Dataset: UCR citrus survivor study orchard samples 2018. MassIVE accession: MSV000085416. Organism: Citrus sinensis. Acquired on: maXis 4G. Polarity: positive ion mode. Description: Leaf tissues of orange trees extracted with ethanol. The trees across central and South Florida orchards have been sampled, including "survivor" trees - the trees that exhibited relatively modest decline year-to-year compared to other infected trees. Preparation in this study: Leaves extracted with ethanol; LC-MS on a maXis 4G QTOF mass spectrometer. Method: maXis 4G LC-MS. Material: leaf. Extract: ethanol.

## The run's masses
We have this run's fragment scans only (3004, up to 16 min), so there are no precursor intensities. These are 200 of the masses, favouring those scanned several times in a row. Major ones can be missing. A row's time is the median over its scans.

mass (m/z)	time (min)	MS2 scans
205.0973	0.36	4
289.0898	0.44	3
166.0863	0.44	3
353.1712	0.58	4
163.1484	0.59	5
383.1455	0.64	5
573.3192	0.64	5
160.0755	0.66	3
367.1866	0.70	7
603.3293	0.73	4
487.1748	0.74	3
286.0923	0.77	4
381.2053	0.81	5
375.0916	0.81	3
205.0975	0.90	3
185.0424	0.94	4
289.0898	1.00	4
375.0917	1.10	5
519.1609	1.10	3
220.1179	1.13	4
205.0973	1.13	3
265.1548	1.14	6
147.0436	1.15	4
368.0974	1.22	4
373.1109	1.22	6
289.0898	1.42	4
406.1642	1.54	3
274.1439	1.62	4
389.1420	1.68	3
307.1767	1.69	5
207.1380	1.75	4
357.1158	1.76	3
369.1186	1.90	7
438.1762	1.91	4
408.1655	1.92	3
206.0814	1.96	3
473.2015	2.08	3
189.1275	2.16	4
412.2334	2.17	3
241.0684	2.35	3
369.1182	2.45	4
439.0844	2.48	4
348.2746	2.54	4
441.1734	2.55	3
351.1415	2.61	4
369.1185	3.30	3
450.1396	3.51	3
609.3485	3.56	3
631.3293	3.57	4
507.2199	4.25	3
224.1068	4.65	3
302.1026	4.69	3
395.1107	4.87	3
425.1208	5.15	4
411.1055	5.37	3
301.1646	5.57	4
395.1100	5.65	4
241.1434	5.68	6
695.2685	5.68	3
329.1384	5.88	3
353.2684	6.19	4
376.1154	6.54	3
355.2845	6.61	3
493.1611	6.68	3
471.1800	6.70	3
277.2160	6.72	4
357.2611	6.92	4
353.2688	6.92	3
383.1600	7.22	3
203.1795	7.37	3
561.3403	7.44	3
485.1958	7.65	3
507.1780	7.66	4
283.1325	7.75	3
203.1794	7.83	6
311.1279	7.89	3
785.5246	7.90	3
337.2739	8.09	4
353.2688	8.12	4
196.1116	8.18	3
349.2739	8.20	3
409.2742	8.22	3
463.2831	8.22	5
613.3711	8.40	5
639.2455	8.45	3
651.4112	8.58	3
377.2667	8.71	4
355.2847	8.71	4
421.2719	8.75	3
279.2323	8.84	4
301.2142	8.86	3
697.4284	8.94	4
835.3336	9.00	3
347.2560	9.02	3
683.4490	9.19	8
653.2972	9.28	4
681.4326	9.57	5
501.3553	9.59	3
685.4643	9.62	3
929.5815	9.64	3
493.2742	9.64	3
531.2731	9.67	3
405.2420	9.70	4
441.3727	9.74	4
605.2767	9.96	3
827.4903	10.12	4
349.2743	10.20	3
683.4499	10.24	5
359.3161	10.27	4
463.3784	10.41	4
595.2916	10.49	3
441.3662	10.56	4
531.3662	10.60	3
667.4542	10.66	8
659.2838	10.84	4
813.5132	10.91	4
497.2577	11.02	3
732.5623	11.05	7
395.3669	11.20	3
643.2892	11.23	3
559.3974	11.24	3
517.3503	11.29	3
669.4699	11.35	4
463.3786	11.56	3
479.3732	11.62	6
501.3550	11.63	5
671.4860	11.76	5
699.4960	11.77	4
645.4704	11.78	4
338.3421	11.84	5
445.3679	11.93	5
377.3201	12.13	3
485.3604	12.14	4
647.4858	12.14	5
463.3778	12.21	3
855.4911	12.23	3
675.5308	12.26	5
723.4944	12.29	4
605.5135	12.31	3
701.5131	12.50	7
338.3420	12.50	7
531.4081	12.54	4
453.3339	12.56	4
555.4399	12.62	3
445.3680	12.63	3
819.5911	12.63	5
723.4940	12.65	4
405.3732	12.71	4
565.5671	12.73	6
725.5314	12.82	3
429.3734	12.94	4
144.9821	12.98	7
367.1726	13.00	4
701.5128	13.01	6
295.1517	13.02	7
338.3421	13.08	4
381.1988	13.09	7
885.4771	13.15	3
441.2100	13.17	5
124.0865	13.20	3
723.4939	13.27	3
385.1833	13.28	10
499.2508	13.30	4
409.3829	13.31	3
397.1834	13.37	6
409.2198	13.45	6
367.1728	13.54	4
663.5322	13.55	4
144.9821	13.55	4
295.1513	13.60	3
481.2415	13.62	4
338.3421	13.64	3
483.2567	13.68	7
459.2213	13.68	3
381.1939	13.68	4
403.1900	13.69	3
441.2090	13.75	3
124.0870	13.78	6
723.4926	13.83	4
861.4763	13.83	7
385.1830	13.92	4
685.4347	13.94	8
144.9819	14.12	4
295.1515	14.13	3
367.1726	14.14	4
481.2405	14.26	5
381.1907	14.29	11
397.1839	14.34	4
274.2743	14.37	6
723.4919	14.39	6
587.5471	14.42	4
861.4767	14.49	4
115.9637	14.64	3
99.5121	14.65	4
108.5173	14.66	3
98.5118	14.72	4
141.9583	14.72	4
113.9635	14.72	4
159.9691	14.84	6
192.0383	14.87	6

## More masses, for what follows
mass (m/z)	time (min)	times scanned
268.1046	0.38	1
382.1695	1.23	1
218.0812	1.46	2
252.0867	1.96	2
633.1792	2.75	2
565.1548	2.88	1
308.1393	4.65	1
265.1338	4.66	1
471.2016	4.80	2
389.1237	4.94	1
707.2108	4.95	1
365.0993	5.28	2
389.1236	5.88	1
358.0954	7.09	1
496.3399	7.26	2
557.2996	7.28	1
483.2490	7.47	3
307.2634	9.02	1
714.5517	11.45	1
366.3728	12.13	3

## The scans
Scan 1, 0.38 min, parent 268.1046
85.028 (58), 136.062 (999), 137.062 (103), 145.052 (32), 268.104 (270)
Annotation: [M+H]+ of C10H13N5O4, probably Adenosine, Nc1ncnc2c1ncn2C1OC(CO)C(O)C1O.
Ranked candidates for C10H13N5O4 [M+H]+: Adenosine, Nc1ncnc2c1ncn2C1OC(CO)C(O)C1O 79%; something else 21%
Fragment ions: 85.028 C4H5O2+ loss of C6H9N5O2; 136.062 C5H6N5+ protonated adenine; 268.104 C10H14N5O4+ (precursor)

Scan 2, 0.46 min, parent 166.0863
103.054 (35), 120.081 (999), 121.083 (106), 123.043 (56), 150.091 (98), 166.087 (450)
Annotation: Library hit: Phenylalanine; C9H11NO2; [M+H]+; NC(Cc1ccccc1)C(=O)O.
Fragment ions: 103.054 C8H7+ loss of CH5NO2; 120.081 C8H10N+ loss of CH2O2; 166.087 C9H12NO2+ (precursor)

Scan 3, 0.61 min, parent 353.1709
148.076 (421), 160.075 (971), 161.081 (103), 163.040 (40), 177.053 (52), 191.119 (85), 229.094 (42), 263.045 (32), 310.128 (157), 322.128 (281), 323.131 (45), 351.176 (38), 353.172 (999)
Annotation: Tentatively CNCCc1c[nH]c2ccc(OC3OC(CO)C(O)C(O)C3O)cc12 or a related isomer (C17H24N2O6, [M+H]+). Class: Organooxygen compounds.
Fragment ions: 148.076 C9H10NO+; 160.075 C10H10NO+ loss of C7H15NO5; 310.128 C15H20NO6+ loss of C2H5N; 322.128 C16H20NO6+ loss of CH5N; 353.172 C17H25N2O6+ (precursor)

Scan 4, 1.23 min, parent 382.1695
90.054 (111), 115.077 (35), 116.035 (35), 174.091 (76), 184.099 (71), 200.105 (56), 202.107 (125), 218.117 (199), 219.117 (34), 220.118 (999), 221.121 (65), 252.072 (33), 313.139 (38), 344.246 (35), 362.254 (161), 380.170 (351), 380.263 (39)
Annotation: Tentatively CC(C)(COC1OC(CO)C(O)C(O)C1O)C(O)C(=O)NCCC(=O)O or a related isomer (C15H27NO10, [M+H]+).
Ranked candidates for C15H27NO10 [M+H]+: CC(C)(COC1OC(CO)C(O)C(O)C1O)C(O)C(=O)NCCC(=O)O 18%; something else 82%
Fragment ions: 90.054 C3H8NO2+; 174.091 C11H12NO+; 202.107 C9H16NO4+ loss of C6H12O6; 218.117 C13H16NO2+; 220.118 C9H18NO5+ loss of C6H10O5

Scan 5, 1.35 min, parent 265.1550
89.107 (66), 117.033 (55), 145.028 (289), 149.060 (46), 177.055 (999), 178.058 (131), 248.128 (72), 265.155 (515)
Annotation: Feruloylputrescine, C14H20N2O3, [M+H]+, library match (level 2). SMILES COc1cc(C=CC(=O)NCCCCN)ccc1O.
Fragment ions: 89.107 C4H13N2+ (*NCCCCN); 117.033 C8H5O+ loss of C6H16N2O2; 145.028 C9H5O2+; 149.060 C9H9O2+ (*C=Cc1ccc(O)c(OC)c1); 177.055 C10H9O3+ feruloyl acylium; 248.128 C14H18NO3+ loss of NH3; 265.155 C14H21N2O3+ (precursor)

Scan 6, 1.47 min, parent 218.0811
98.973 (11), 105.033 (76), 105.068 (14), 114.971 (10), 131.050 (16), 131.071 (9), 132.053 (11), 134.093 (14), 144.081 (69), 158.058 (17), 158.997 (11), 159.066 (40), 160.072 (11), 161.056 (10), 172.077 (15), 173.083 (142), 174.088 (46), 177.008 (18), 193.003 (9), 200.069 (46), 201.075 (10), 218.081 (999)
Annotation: [M+H]+ of C12H11NO3; best candidate, uncertain: 2-(1-methyl-4-oxoquinolin-2-yl)acetic acid, Cn1c(CC(=O)O)cc(=O)c2ccccc21. This scan alone may not settle the call.
Ranked candidates for C12H11NO3 [M+H]+: 2-(1-methyl-4-oxoquinolin-2-yl)acetic acid, Cn1c(CC(=O)O)cc(=O)c2ccccc21 54%; 2-(1-methyl-2-oxoquinolin-4-yl)acetic acid, Cn1c(=O)cc(CC(=O)O)c2ccccc21 5%; something else 41%
Fragment ions: 105.033 C7H5O+ loss of C5H7NO2; 144.081 C10H10N+ loss of C2H2O3; 173.083 C11H11NO+•; 200.069 C12H10NO2+ loss of H2O; 218.081 C12H12NO3+ (precursor)

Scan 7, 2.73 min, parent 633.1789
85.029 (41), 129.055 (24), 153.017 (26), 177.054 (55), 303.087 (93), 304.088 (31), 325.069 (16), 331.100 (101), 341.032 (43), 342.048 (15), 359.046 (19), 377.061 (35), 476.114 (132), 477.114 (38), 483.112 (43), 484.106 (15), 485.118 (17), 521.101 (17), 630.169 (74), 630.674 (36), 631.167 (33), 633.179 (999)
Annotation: [M+Na]+ of C28H34O15: Hesperidin, COc1ccc(C2CC(=O)c3c(O)cc(OC4OC(COC5OC(C)C(O)C(O)C5O)C(O)C(O)C4O)cc3O2)cc1O, or an isomer much like it.
Ranked candidates for C28H34O15 [M+Na]+: Hesperidin, COc1ccc(C2CC(=O)c3c(O)cc(OC4OC(COC5OC(C)C(O)C(O)C5O)C(O)C(O)C4O)cc3O2)cc1O 36%; Clematin, COc1cc(C2CC(=O)c3c(O)cc(OC4OC(COC5OC(C)C(O)C(O)C5O)C(O)C(O)C4O)cc3O2)ccc1O 11%; Neohesperidin, COc1ccc(C2CC(=O)c3c(O)cc(OC4OC(CO)C(O)C(O)C4OC4OC(C)C(O)C(O)C4O)cc3O2)cc1O 7%; COc1cc(C2CC(=O)c3c(O)cc(OC4OC(CO)C(O)C(O)C4OC4OC(C)C(O)C(O)C4O)cc3O2)ccc1O 5%; COc1ccc(C2CC(=O)c3c(O)cc(OC4OC(C(O)C5OC(C)C(O)C(O)C5O)C(O)C(O)C4O)cc3O2)cc1O 3%; something else 38%
Fragment ions: 85.029 C4H5O2+; 129.055 C6H9O3+; 177.054 C10H9O3+; 303.087 C16H15O6+; 325.069 C16H14NaO6+; 331.100 C12H20NaO9+; 341.032 C8H14NaO13+; 359.046 C10H15O14+; 377.061 C19H14NaO7+; 633.179 C28H34NaO15+ (precursor)

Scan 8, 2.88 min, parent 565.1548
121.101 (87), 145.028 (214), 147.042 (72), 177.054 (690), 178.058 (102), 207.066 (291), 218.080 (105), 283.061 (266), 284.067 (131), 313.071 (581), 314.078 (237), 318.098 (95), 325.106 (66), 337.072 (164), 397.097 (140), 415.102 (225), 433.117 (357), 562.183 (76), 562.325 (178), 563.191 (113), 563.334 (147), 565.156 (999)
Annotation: Tentatively Isovitexin 2''-O-arabinoside, O=c1cc(-c2ccc(O)cc2)oc2cc(O)c(C3OC(CO)C(O)C(O)C3OC3OCC(O)C(O)C3O)c(O)c12 or a related isomer (C26H28O14, [M+H]+).
Fragment ions: 121.101 C9H13+; 145.028 C9H5O2+; 177.054 C10H9O3+; 313.071 C17H13O6+; 314.078 C17H14O6+•; 325.106 C19H17O5+; 397.097 C14H21O13+ loss of C12H8O; 415.102 C21H19O9+ loss of C5H10O5; 565.156 C26H29O14+ (precursor)

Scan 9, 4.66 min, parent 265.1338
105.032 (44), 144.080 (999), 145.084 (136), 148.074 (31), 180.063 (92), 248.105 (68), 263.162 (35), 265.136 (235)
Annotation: [M+H]+ of C17H16N2O; best candidate, uncertain: N-[2-(1H-indol-3-yl)ethyl]benzamide, O=C(NCCc1c[nH]c2ccccc12)c1ccccc1. Class: Indoles and derivatives.
Ranked candidates for C17H16N2O [M+H]+: N-[2-(1H-indol-3-yl)ethyl]benzamide, O=C(NCCc1c[nH]c2ccccc12)c1ccccc1 64%; 2-[2-(1H-indol-3-yl)ethyliminomethyl]phenol, Oc1ccccc1C=NCCc1c[nH]c2ccccc12 5%; something else 31%
Fragment ions: 144.080 C10H10N+ loss of C7H7NO; 265.136 C17H17N2O+ (precursor)

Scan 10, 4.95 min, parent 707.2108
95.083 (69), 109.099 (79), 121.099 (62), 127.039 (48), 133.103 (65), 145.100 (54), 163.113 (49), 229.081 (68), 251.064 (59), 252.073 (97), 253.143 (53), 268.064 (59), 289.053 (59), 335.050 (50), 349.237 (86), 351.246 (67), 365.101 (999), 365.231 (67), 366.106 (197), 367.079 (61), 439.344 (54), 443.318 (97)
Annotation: Tentatively 6-Demethoxytangeretin, COc1ccc(-c2cc(=O)c3c(OC)cc(OC)c(OC)c3o2)cc1 or a related isomer (C19H18O6, [2M+Na]+). This ion alone may not settle the call.
Fragment ions: 127.039 C6H7O3+; 145.100 C11H13+; 253.143 C14H21O4+; 289.053 C9H14NaO9+; 365.101 C21H17O6+; 367.079 C18H16NaO7+

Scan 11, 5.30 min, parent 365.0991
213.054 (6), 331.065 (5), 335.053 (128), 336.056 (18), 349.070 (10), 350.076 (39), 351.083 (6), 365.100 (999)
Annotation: Tentatively 6-Demethoxytangeretin, COc1ccc(-c2cc(=O)c3c(OC)cc(OC)c(OC)c3o2)cc1 or a related isomer (C19H18O6, [M+Na]+).
Fragment ions: 213.054 C13H9O3+ loss of C6H9NaO3; 335.053 C17H12NaO6+ loss of C2H6; 350.076 C18H15NaO6+•; 351.083 C18H16NaO6+ loss of CH2; 365.100 C19H18NaO6+ (precursor)

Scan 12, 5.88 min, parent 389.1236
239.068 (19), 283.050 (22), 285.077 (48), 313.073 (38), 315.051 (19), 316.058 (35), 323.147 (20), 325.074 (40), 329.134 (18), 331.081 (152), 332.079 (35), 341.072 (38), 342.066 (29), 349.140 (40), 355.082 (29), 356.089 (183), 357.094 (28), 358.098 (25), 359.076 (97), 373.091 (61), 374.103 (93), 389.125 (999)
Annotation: Likely Artemetin, COc1ccc(-c2oc3cc(OC)c(OC)c(O)c3c(=O)c2OC)cc1OC or a close isomer (C20H20O8, [M+H]+). This scan alone may not settle the call.
Ranked candidates for C20H20O8 [M+H]+: Artemetin, COc1ccc(-c2oc3cc(OC)c(OC)c(O)c3c(=O)c2OC)cc1OC 23%; COc1cc(OC)cc(-c2oc3cc(OC)c(O)c(OC)c3c(=O)c2OC)c1 4%; Myricetin 3,7,3',4',5'-O-Methylether, COc1cc(O)c2c(=O)c(OC)c(-c3cc(OC)c(OC)c(OC)c3)oc2c1 3%; something else 70%
Fragment ions: 316.058 C16H12O7+•; 331.081 C17H15O7+ loss of C3H6O; 355.082 C19H15O7+; 356.089 C19H16O7+•; 359.076 C18H15O8+ loss of C2H6; 373.091 C19H17O8+ loss of CH4; 389.125 C20H21O8+ (precursor)

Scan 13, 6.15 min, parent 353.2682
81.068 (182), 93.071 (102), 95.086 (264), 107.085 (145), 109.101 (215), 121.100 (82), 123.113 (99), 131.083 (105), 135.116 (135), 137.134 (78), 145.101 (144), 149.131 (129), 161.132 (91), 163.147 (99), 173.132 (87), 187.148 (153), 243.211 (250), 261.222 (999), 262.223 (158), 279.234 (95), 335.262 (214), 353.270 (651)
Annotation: C21H36O4, seen as [M+H]+: MG 18:3.
Fragment ions: 93.071 C7H9+; 95.086 C7H11+; 107.085 C8H11+; 109.101 C8H13+; 135.116 C10H15+; 145.101 C11H13+; 161.132 C12H17+ loss of C9H20O4; 173.132 C13H17+; 187.148 C14H19+; 243.211 C18H27+; 261.222 C18H29O+ loss of C3H8O3; 353.270 C21H37O4+ (precursor)

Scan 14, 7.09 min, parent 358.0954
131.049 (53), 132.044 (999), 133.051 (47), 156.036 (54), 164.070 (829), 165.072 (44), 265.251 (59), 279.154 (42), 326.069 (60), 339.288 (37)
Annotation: [M+H]+ of C18H16ClN3O3, probably COC(=O)Nc1ccccc1COc1ccn(-c2ccc(Cl)cc2)n1.
Ranked candidates for C18H16ClN3O3 [M+H]+: COC(=O)Nc1ccccc1COc1ccn(-c2ccc(Cl)cc2)n1 72%; something else 28%
Fragment ions: 131.049 C9H7O+; 132.044 C8H6NO+; 164.070 C9H10NO2+ (*Cc1ccccc1NC(=O)OC); 326.069 C17H13ClN3O2+ loss of CH4O

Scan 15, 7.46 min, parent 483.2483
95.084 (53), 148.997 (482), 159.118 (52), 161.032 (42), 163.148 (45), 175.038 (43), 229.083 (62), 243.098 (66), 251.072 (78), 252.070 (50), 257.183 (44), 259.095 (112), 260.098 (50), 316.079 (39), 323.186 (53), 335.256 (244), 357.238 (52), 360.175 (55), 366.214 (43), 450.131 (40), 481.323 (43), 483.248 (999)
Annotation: Tentatively CCC=CCC=CCC=CCCCCCCCC(=O)OCC(O)COP(=O)(O)OCC or a related isomer (C23H41O7P, [M+Na]+). Class: Glycerophospholipids. This scan alone may not settle the call.
Ranked candidates for C23H41O7P [M+Na]+: CCC=CCC=CCC=CCCCCCCCC(=O)OCC(O)COP(=O)(O)OCC 39%; something else 61%
Fragment ions: 148.997 C2H7NaO4P+; 159.118 C12H15+; 163.148 C12H19+; 259.095 C15H15O4+; 335.256 C19H36NaO3+ loss of C4H5O4P; 483.248 C23H41NaO7P+ (precursor)

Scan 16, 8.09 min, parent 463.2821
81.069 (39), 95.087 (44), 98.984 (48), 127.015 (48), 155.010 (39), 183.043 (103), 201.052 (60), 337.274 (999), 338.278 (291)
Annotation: Tentatively CCCCCC=CCC=CCCCCCCCC(=O)OCC(O)COP(=O)(O)OCC or a related isomer (C23H43O7P, [M+H]+). Class: Glycerophospholipids.
Ranked candidates for C23H43O7P [M+H]+: CCCCCC=CCC=CCCCCCCCC(=O)OCC(O)COP(=O)(O)OCC 41%; CCCCCC=CCC=CCCCCCCCC(=O)OC(CO)COP(=O)(O)OCC (in silico) 5%; something else 54%
Fragment ions: 98.984 H4O4P+; 127.015 C2H8O4P+; 183.043 C12H7O2+; 201.052 C5H14O6P+; 337.274 C21H37O3+ loss of C2H7O4P

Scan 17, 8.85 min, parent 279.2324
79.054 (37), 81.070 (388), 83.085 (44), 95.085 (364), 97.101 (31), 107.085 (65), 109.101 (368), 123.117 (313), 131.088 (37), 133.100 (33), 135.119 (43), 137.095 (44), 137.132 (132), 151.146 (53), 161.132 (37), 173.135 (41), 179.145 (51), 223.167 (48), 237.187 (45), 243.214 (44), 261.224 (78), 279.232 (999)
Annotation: Likely the lipid FA 18:3 (C18H30O2, [M+H]+).
Fragment ions: 79.054 C6H7+; 81.070 C6H9+ loss of C12H22O2; 83.085 C6H11+ loss of C12H20O2; 95.085 C7H11+ loss of C11H20O2; 97.101 C7H13+ loss of C11H18O2; 107.085 C8H11+ loss of C10H20O2; 109.101 C8H13+ loss of C10H18O2; 123.117 C9H15+ loss of C9H16O2; 133.100 C10H13+ loss of C8H18O2; 137.132 C10H17+ loss of C8H14O2; 161.132 C12H17+ loss of C6H14O2; 279.232 C18H31O2+ (precursor)

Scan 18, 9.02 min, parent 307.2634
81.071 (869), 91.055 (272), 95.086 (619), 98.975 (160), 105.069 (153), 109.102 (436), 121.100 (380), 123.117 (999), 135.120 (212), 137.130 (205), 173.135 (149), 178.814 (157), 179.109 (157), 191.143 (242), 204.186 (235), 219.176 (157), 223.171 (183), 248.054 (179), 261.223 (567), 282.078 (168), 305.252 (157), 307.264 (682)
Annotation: A weak lead: FA 18:3 ethyl ester, C20H34O2, [M+H]+.

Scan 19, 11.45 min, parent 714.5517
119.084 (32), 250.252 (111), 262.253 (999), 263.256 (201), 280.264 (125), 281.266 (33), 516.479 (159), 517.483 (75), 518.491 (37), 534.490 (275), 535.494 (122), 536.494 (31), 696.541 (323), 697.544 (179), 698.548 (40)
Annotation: A weak lead: HexCer 34:2;O3, C40H75NO9, [M+H]+.
Fragment ions: 250.252 C17H32N+; 262.253 C18H32N+; 280.264 C18H34NO+; 696.541 C40H74NO8+ loss of H2O

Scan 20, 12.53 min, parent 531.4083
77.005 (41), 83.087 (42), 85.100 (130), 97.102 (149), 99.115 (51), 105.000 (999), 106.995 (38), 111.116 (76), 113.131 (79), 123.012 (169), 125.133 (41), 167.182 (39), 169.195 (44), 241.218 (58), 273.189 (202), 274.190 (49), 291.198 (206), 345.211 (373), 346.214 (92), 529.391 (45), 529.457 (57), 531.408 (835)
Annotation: [M+H]+ of C30H58O5S; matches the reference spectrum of CCCCCCCCCCCCOC(=O)CCSCCC(=O)OCCCCCCC(O)CCCCC. Chain, branch and double-bond positions are not determined.
Fragment ions: 77.005 C2H5OS+; 85.100 C6H13+; 97.102 C7H13+; 105.000 C3H5O2S+; 111.116 C8H15+; 123.012 C3H7O3S+; 125.133 C9H17+; 169.195 C12H25+; 273.189 C15H29O2S+; 291.198 C15H31O3S+; 531.408 C30H59O5S+ (precursor)

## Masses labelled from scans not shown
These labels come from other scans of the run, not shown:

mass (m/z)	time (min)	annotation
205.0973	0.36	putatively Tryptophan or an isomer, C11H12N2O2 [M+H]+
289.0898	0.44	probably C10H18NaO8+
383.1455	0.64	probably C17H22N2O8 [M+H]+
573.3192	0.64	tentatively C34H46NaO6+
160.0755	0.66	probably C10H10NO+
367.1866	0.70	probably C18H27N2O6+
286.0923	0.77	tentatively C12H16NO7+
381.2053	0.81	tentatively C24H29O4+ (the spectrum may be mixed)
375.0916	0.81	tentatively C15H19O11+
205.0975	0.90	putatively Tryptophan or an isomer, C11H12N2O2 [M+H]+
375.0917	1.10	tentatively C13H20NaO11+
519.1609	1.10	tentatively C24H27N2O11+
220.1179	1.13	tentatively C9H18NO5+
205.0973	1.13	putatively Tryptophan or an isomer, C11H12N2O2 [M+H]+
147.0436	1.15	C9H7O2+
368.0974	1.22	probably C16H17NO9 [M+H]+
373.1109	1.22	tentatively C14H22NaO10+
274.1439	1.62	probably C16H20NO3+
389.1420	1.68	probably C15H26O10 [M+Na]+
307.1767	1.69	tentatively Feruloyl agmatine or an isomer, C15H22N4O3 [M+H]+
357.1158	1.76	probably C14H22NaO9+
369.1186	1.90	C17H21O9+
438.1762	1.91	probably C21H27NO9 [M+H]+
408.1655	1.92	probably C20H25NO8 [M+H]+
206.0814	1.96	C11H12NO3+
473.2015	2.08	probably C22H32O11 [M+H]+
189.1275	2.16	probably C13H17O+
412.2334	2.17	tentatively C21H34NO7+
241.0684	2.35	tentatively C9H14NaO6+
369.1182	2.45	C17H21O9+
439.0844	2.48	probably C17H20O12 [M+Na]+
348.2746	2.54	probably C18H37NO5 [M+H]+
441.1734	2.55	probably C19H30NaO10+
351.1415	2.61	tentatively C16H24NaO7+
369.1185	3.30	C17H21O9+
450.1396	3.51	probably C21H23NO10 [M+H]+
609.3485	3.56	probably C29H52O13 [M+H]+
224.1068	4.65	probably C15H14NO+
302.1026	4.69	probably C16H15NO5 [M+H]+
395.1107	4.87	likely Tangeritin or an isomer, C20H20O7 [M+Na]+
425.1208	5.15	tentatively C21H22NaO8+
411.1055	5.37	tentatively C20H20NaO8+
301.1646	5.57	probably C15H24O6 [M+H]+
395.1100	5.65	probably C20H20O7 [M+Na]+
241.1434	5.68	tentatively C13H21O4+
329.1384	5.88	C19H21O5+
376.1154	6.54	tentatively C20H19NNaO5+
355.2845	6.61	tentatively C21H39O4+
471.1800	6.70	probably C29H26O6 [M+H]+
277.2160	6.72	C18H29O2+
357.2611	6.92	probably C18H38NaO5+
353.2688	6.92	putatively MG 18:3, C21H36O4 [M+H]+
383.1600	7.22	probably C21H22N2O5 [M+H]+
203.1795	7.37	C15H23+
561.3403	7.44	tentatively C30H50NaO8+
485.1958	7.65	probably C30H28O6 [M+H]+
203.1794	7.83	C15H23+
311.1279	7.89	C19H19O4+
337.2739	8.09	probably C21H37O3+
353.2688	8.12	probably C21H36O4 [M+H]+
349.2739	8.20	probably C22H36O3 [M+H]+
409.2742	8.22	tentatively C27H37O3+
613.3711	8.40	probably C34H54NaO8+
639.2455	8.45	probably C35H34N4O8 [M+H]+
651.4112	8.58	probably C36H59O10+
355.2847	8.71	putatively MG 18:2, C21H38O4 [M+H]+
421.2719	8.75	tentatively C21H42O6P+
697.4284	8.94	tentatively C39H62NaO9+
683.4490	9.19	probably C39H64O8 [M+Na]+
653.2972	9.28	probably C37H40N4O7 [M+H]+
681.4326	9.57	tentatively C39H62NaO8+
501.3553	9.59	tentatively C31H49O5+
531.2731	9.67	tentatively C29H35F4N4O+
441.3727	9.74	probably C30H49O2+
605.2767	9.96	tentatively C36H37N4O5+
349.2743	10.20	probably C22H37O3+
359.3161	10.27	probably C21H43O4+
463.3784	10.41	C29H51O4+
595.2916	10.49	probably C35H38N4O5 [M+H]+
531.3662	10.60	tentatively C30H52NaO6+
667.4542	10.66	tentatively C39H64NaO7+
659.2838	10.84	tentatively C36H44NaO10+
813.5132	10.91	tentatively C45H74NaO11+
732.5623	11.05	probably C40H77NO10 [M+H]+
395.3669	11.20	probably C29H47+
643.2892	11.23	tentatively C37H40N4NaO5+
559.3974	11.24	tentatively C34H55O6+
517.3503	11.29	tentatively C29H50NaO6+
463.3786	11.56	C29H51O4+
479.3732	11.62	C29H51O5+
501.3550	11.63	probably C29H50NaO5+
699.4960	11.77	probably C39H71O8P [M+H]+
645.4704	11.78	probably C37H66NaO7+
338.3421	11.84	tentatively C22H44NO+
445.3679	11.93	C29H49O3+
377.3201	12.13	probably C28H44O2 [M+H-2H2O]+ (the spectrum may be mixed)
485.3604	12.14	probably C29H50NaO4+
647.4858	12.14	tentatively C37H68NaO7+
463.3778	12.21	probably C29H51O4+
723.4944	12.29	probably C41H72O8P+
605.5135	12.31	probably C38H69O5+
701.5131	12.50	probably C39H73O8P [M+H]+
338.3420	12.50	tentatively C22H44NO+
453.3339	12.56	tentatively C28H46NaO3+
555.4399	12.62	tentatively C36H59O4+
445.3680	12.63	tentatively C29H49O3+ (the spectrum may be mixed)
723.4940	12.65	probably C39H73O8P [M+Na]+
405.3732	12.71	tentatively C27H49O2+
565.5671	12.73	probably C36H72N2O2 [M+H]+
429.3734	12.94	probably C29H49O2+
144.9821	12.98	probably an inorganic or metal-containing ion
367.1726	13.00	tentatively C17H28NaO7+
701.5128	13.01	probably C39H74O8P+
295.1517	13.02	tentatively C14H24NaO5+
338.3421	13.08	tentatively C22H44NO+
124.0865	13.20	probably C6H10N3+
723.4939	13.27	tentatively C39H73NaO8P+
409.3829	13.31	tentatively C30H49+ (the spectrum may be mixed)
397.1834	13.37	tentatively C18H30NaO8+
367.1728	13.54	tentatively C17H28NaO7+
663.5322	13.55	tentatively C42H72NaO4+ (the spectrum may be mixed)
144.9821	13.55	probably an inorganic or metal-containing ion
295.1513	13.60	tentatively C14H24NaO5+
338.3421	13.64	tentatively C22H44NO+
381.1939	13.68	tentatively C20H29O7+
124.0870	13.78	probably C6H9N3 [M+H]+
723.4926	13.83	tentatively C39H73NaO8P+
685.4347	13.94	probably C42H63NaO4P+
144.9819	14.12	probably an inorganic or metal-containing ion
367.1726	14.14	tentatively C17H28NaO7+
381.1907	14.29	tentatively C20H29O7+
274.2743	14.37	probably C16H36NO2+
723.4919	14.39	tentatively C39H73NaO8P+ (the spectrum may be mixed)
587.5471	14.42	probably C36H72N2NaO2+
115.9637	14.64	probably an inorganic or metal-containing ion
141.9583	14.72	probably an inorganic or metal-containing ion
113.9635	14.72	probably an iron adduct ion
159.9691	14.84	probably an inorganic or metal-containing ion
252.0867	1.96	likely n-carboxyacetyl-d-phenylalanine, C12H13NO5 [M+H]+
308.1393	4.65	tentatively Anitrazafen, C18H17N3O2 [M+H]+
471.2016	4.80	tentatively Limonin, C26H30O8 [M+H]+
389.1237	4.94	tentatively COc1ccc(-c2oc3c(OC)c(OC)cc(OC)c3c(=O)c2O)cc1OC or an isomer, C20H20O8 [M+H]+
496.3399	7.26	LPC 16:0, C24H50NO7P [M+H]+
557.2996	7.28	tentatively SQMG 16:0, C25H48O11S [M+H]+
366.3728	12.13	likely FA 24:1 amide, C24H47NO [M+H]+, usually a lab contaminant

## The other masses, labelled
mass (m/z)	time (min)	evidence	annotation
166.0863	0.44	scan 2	putatively Phenylalanine, C9H11NO2 [M+H]+
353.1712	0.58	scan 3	tentatively CNCCc1c[nH]c2ccc(OC3OC(CO)C(O)C(O)C3O)cc12 or an isomer, C17H24N2O6 [M+H]+
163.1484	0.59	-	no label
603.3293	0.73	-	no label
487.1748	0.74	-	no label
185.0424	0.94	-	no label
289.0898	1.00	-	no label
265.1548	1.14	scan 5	putatively Feruloylputrescine, C14H20N2O3 [M+H]+
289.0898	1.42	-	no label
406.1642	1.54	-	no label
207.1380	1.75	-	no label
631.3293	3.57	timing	probably [M+Na]+ of the molecule that gives 609.3485 (C29H52O13)
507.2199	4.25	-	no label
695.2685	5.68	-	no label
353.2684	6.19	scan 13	putatively MG 18:3, C21H36O4 [M+H]+
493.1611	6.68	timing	probably [M+Na]+ of the molecule that gives 471.1800 (C29H26O6)
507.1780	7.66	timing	probably [M+Na]+ of the molecule that gives 485.1958 (C30H28O6)
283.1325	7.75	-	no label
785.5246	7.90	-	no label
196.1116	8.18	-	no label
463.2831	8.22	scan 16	tentatively CCCCCC=CCC=CCCCCCCCC(=O)OCC(O)COP(=O)(O)OCC or an isomer, C23H43O7P [M+H]+
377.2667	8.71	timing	probably [M+Na]+ of the molecule that gives 355.2847 (putatively MG 18:2)
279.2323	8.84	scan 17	likely FA 18:3, C18H30O2 [M+H]+
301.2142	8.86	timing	probably [M+Na]+ of the molecule that gives 279.2323 (likely FA 18:3)
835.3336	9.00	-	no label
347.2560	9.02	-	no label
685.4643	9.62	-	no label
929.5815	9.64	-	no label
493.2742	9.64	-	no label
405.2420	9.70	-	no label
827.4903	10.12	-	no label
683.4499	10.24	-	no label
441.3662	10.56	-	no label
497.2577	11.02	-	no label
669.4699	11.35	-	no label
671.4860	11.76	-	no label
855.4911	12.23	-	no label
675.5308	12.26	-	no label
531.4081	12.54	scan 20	putatively CCCCCCCCCCCCOC(=O)CCSCCC(=O)OCCCCCCC(O)CCCCC or an isomer, C30H58O5S [M+H]+, usually a lab contaminant
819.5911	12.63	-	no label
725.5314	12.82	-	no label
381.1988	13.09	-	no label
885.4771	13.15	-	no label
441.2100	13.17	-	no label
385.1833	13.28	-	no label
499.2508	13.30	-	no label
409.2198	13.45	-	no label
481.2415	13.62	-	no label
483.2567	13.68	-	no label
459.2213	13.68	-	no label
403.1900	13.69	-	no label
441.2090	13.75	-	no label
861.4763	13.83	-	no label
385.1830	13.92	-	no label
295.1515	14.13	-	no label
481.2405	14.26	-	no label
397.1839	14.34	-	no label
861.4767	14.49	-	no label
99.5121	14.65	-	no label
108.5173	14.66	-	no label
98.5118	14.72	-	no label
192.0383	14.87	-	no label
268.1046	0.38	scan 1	likely Adenosine, C10H13N5O4 [M+H]+
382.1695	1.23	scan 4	tentatively CC(C)(COC1OC(CO)C(O)C(O)C1O)C(O)C(=O)NCCC(=O)O or an isomer, C15H27NO10 [M+H]+
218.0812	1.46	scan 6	tentatively 2-(1-methyl-4-oxoquinolin-2-yl)acetic acid, C12H11NO3 [M+H]+
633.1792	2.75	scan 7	Hesperidin or an isomer, C28H34O15 [M+Na]+
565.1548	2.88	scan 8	tentatively Isovitexin 2''-O-arabinoside or an isomer, C26H28O14 [M+H]+
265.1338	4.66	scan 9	tentatively N-[2-(1H-indol-3-yl)ethyl]benzamide, C17H16N2O [M+H]+
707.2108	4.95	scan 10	tentatively 6-Demethoxytangeretin or an isomer, C19H18O6 [2M+Na]+
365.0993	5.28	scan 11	tentatively 6-Demethoxytangeretin or an isomer, C19H18O6 [M+Na]+
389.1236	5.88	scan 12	likely Artemetin or an isomer, C20H20O8 [M+H]+
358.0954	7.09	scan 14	likely COC(=O)Nc1ccccc1COc1ccn(-c2ccc(Cl)cc2)n1, C18H16ClN3O3 [M+H]+
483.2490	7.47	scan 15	tentatively CCC=CCC=CCC=CCCCCCCCC(=O)OCC(O)COP(=O)(O)OCC or an isomer, C23H41O7P [M+Na]+
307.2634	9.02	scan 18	tentatively FA 18:3 ethyl ester, C20H34O2 [M+H]+
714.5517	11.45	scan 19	tentatively HexCer 34:2;O3, C40H75NO9 [M+H]+

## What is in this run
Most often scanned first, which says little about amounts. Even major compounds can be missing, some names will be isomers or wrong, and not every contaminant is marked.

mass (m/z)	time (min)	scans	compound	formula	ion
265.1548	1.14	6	putatively Feruloylputrescine	C14H20N2O3	[M+H]+
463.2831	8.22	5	tentatively CCCCCC=CCC=CCCCCCCCC(=O)OCC(O)COP(=O)(O)OCC or an isomer	C23H43O7P	[M+H]+
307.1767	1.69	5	tentatively Feruloyl agmatine or an isomer	C15H22N4O3	[M+H]+
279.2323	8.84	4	likely FA 18:3	C18H30O2	[M+H]+
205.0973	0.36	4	putatively Tryptophan or an isomer	C11H12N2O2	[M+H]+
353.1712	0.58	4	tentatively CNCCc1c[nH]c2ccc(OC3OC(CO)C(O)C(O)C3O)cc12 or an isomer	C17H24N2O6	[M+H]+
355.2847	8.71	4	putatively MG 18:2	C21H38O4	[M+H]+
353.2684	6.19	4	putatively MG 18:3	C21H36O4	[M+H]+
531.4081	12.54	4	putatively CCCCCCCCCCCCOC(=O)CCSCCC(=O)OCCCCCCC(O)CCCCC or an isomer, usually a lab contaminant	C30H58O5S	[M+H]+
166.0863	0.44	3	putatively Phenylalanine	C9H11NO2	[M+H]+
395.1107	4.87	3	likely Tangeritin or an isomer	C20H20O7	[M+Na]+
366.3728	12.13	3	likely FA 24:1 amide, usually a lab contaminant	C24H47NO	[M+H]+
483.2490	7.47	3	tentatively CCC=CCC=CCC=CCCCCCCCC(=O)OCC(O)COP(=O)(O)OCC or an isomer	C23H41O7P	[M+Na]+
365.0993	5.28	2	tentatively 6-Demethoxytangeretin or an isomer	C19H18O6	[M+Na]+
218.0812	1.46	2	tentatively 2-(1-methyl-4-oxoquinolin-2-yl)acetic acid	C12H11NO3	[M+H]+
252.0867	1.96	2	likely n-carboxyacetyl-d-phenylalanine	C12H13NO5	[M+H]+
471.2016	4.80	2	tentatively Limonin	C26H30O8	[M+H]+
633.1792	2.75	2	Hesperidin or an isomer	C28H34O15	[M+Na]+
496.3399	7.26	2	LPC 16:0	C24H50NO7P	[M+H]+
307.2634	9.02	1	tentatively FA 18:3 ethyl ester	C20H34O2	[M+H]+
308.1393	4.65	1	tentatively Anitrazafen	C18H17N3O2	[M+H]+
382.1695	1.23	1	tentatively CC(C)(COC1OC(CO)C(O)C(O)C1O)C(O)C(=O)NCCC(=O)O or an isomer	C15H27NO10	[M+H]+
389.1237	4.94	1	tentatively COc1ccc(-c2oc3c(OC)c(OC)cc(OC)c3c(=O)c2O)cc1OC or an isomer	C20H20O8	[M+H]+
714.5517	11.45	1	tentatively HexCer 34:2;O3	C40H75NO9	[M+H]+
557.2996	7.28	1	tentatively SQMG 16:0	C25H48O11S	[M+H]+
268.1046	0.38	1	likely Adenosine	C10H13N5O4	[M+H]+
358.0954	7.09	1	likely COC(=O)Nc1ccccc1COc1ccn(-c2ccc(Cl)cc2)n1	C18H16ClN3O3	[M+H]+
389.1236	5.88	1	likely Artemetin or an isomer	C20H20O8	[M+H]+
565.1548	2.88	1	tentatively Isovitexin 2''-O-arabinoside or an isomer	C26H28O14	[M+H]+
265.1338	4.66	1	tentatively N-[2-(1H-indol-3-yl)ethyl]benzamide	C17H16N2O	[M+H]+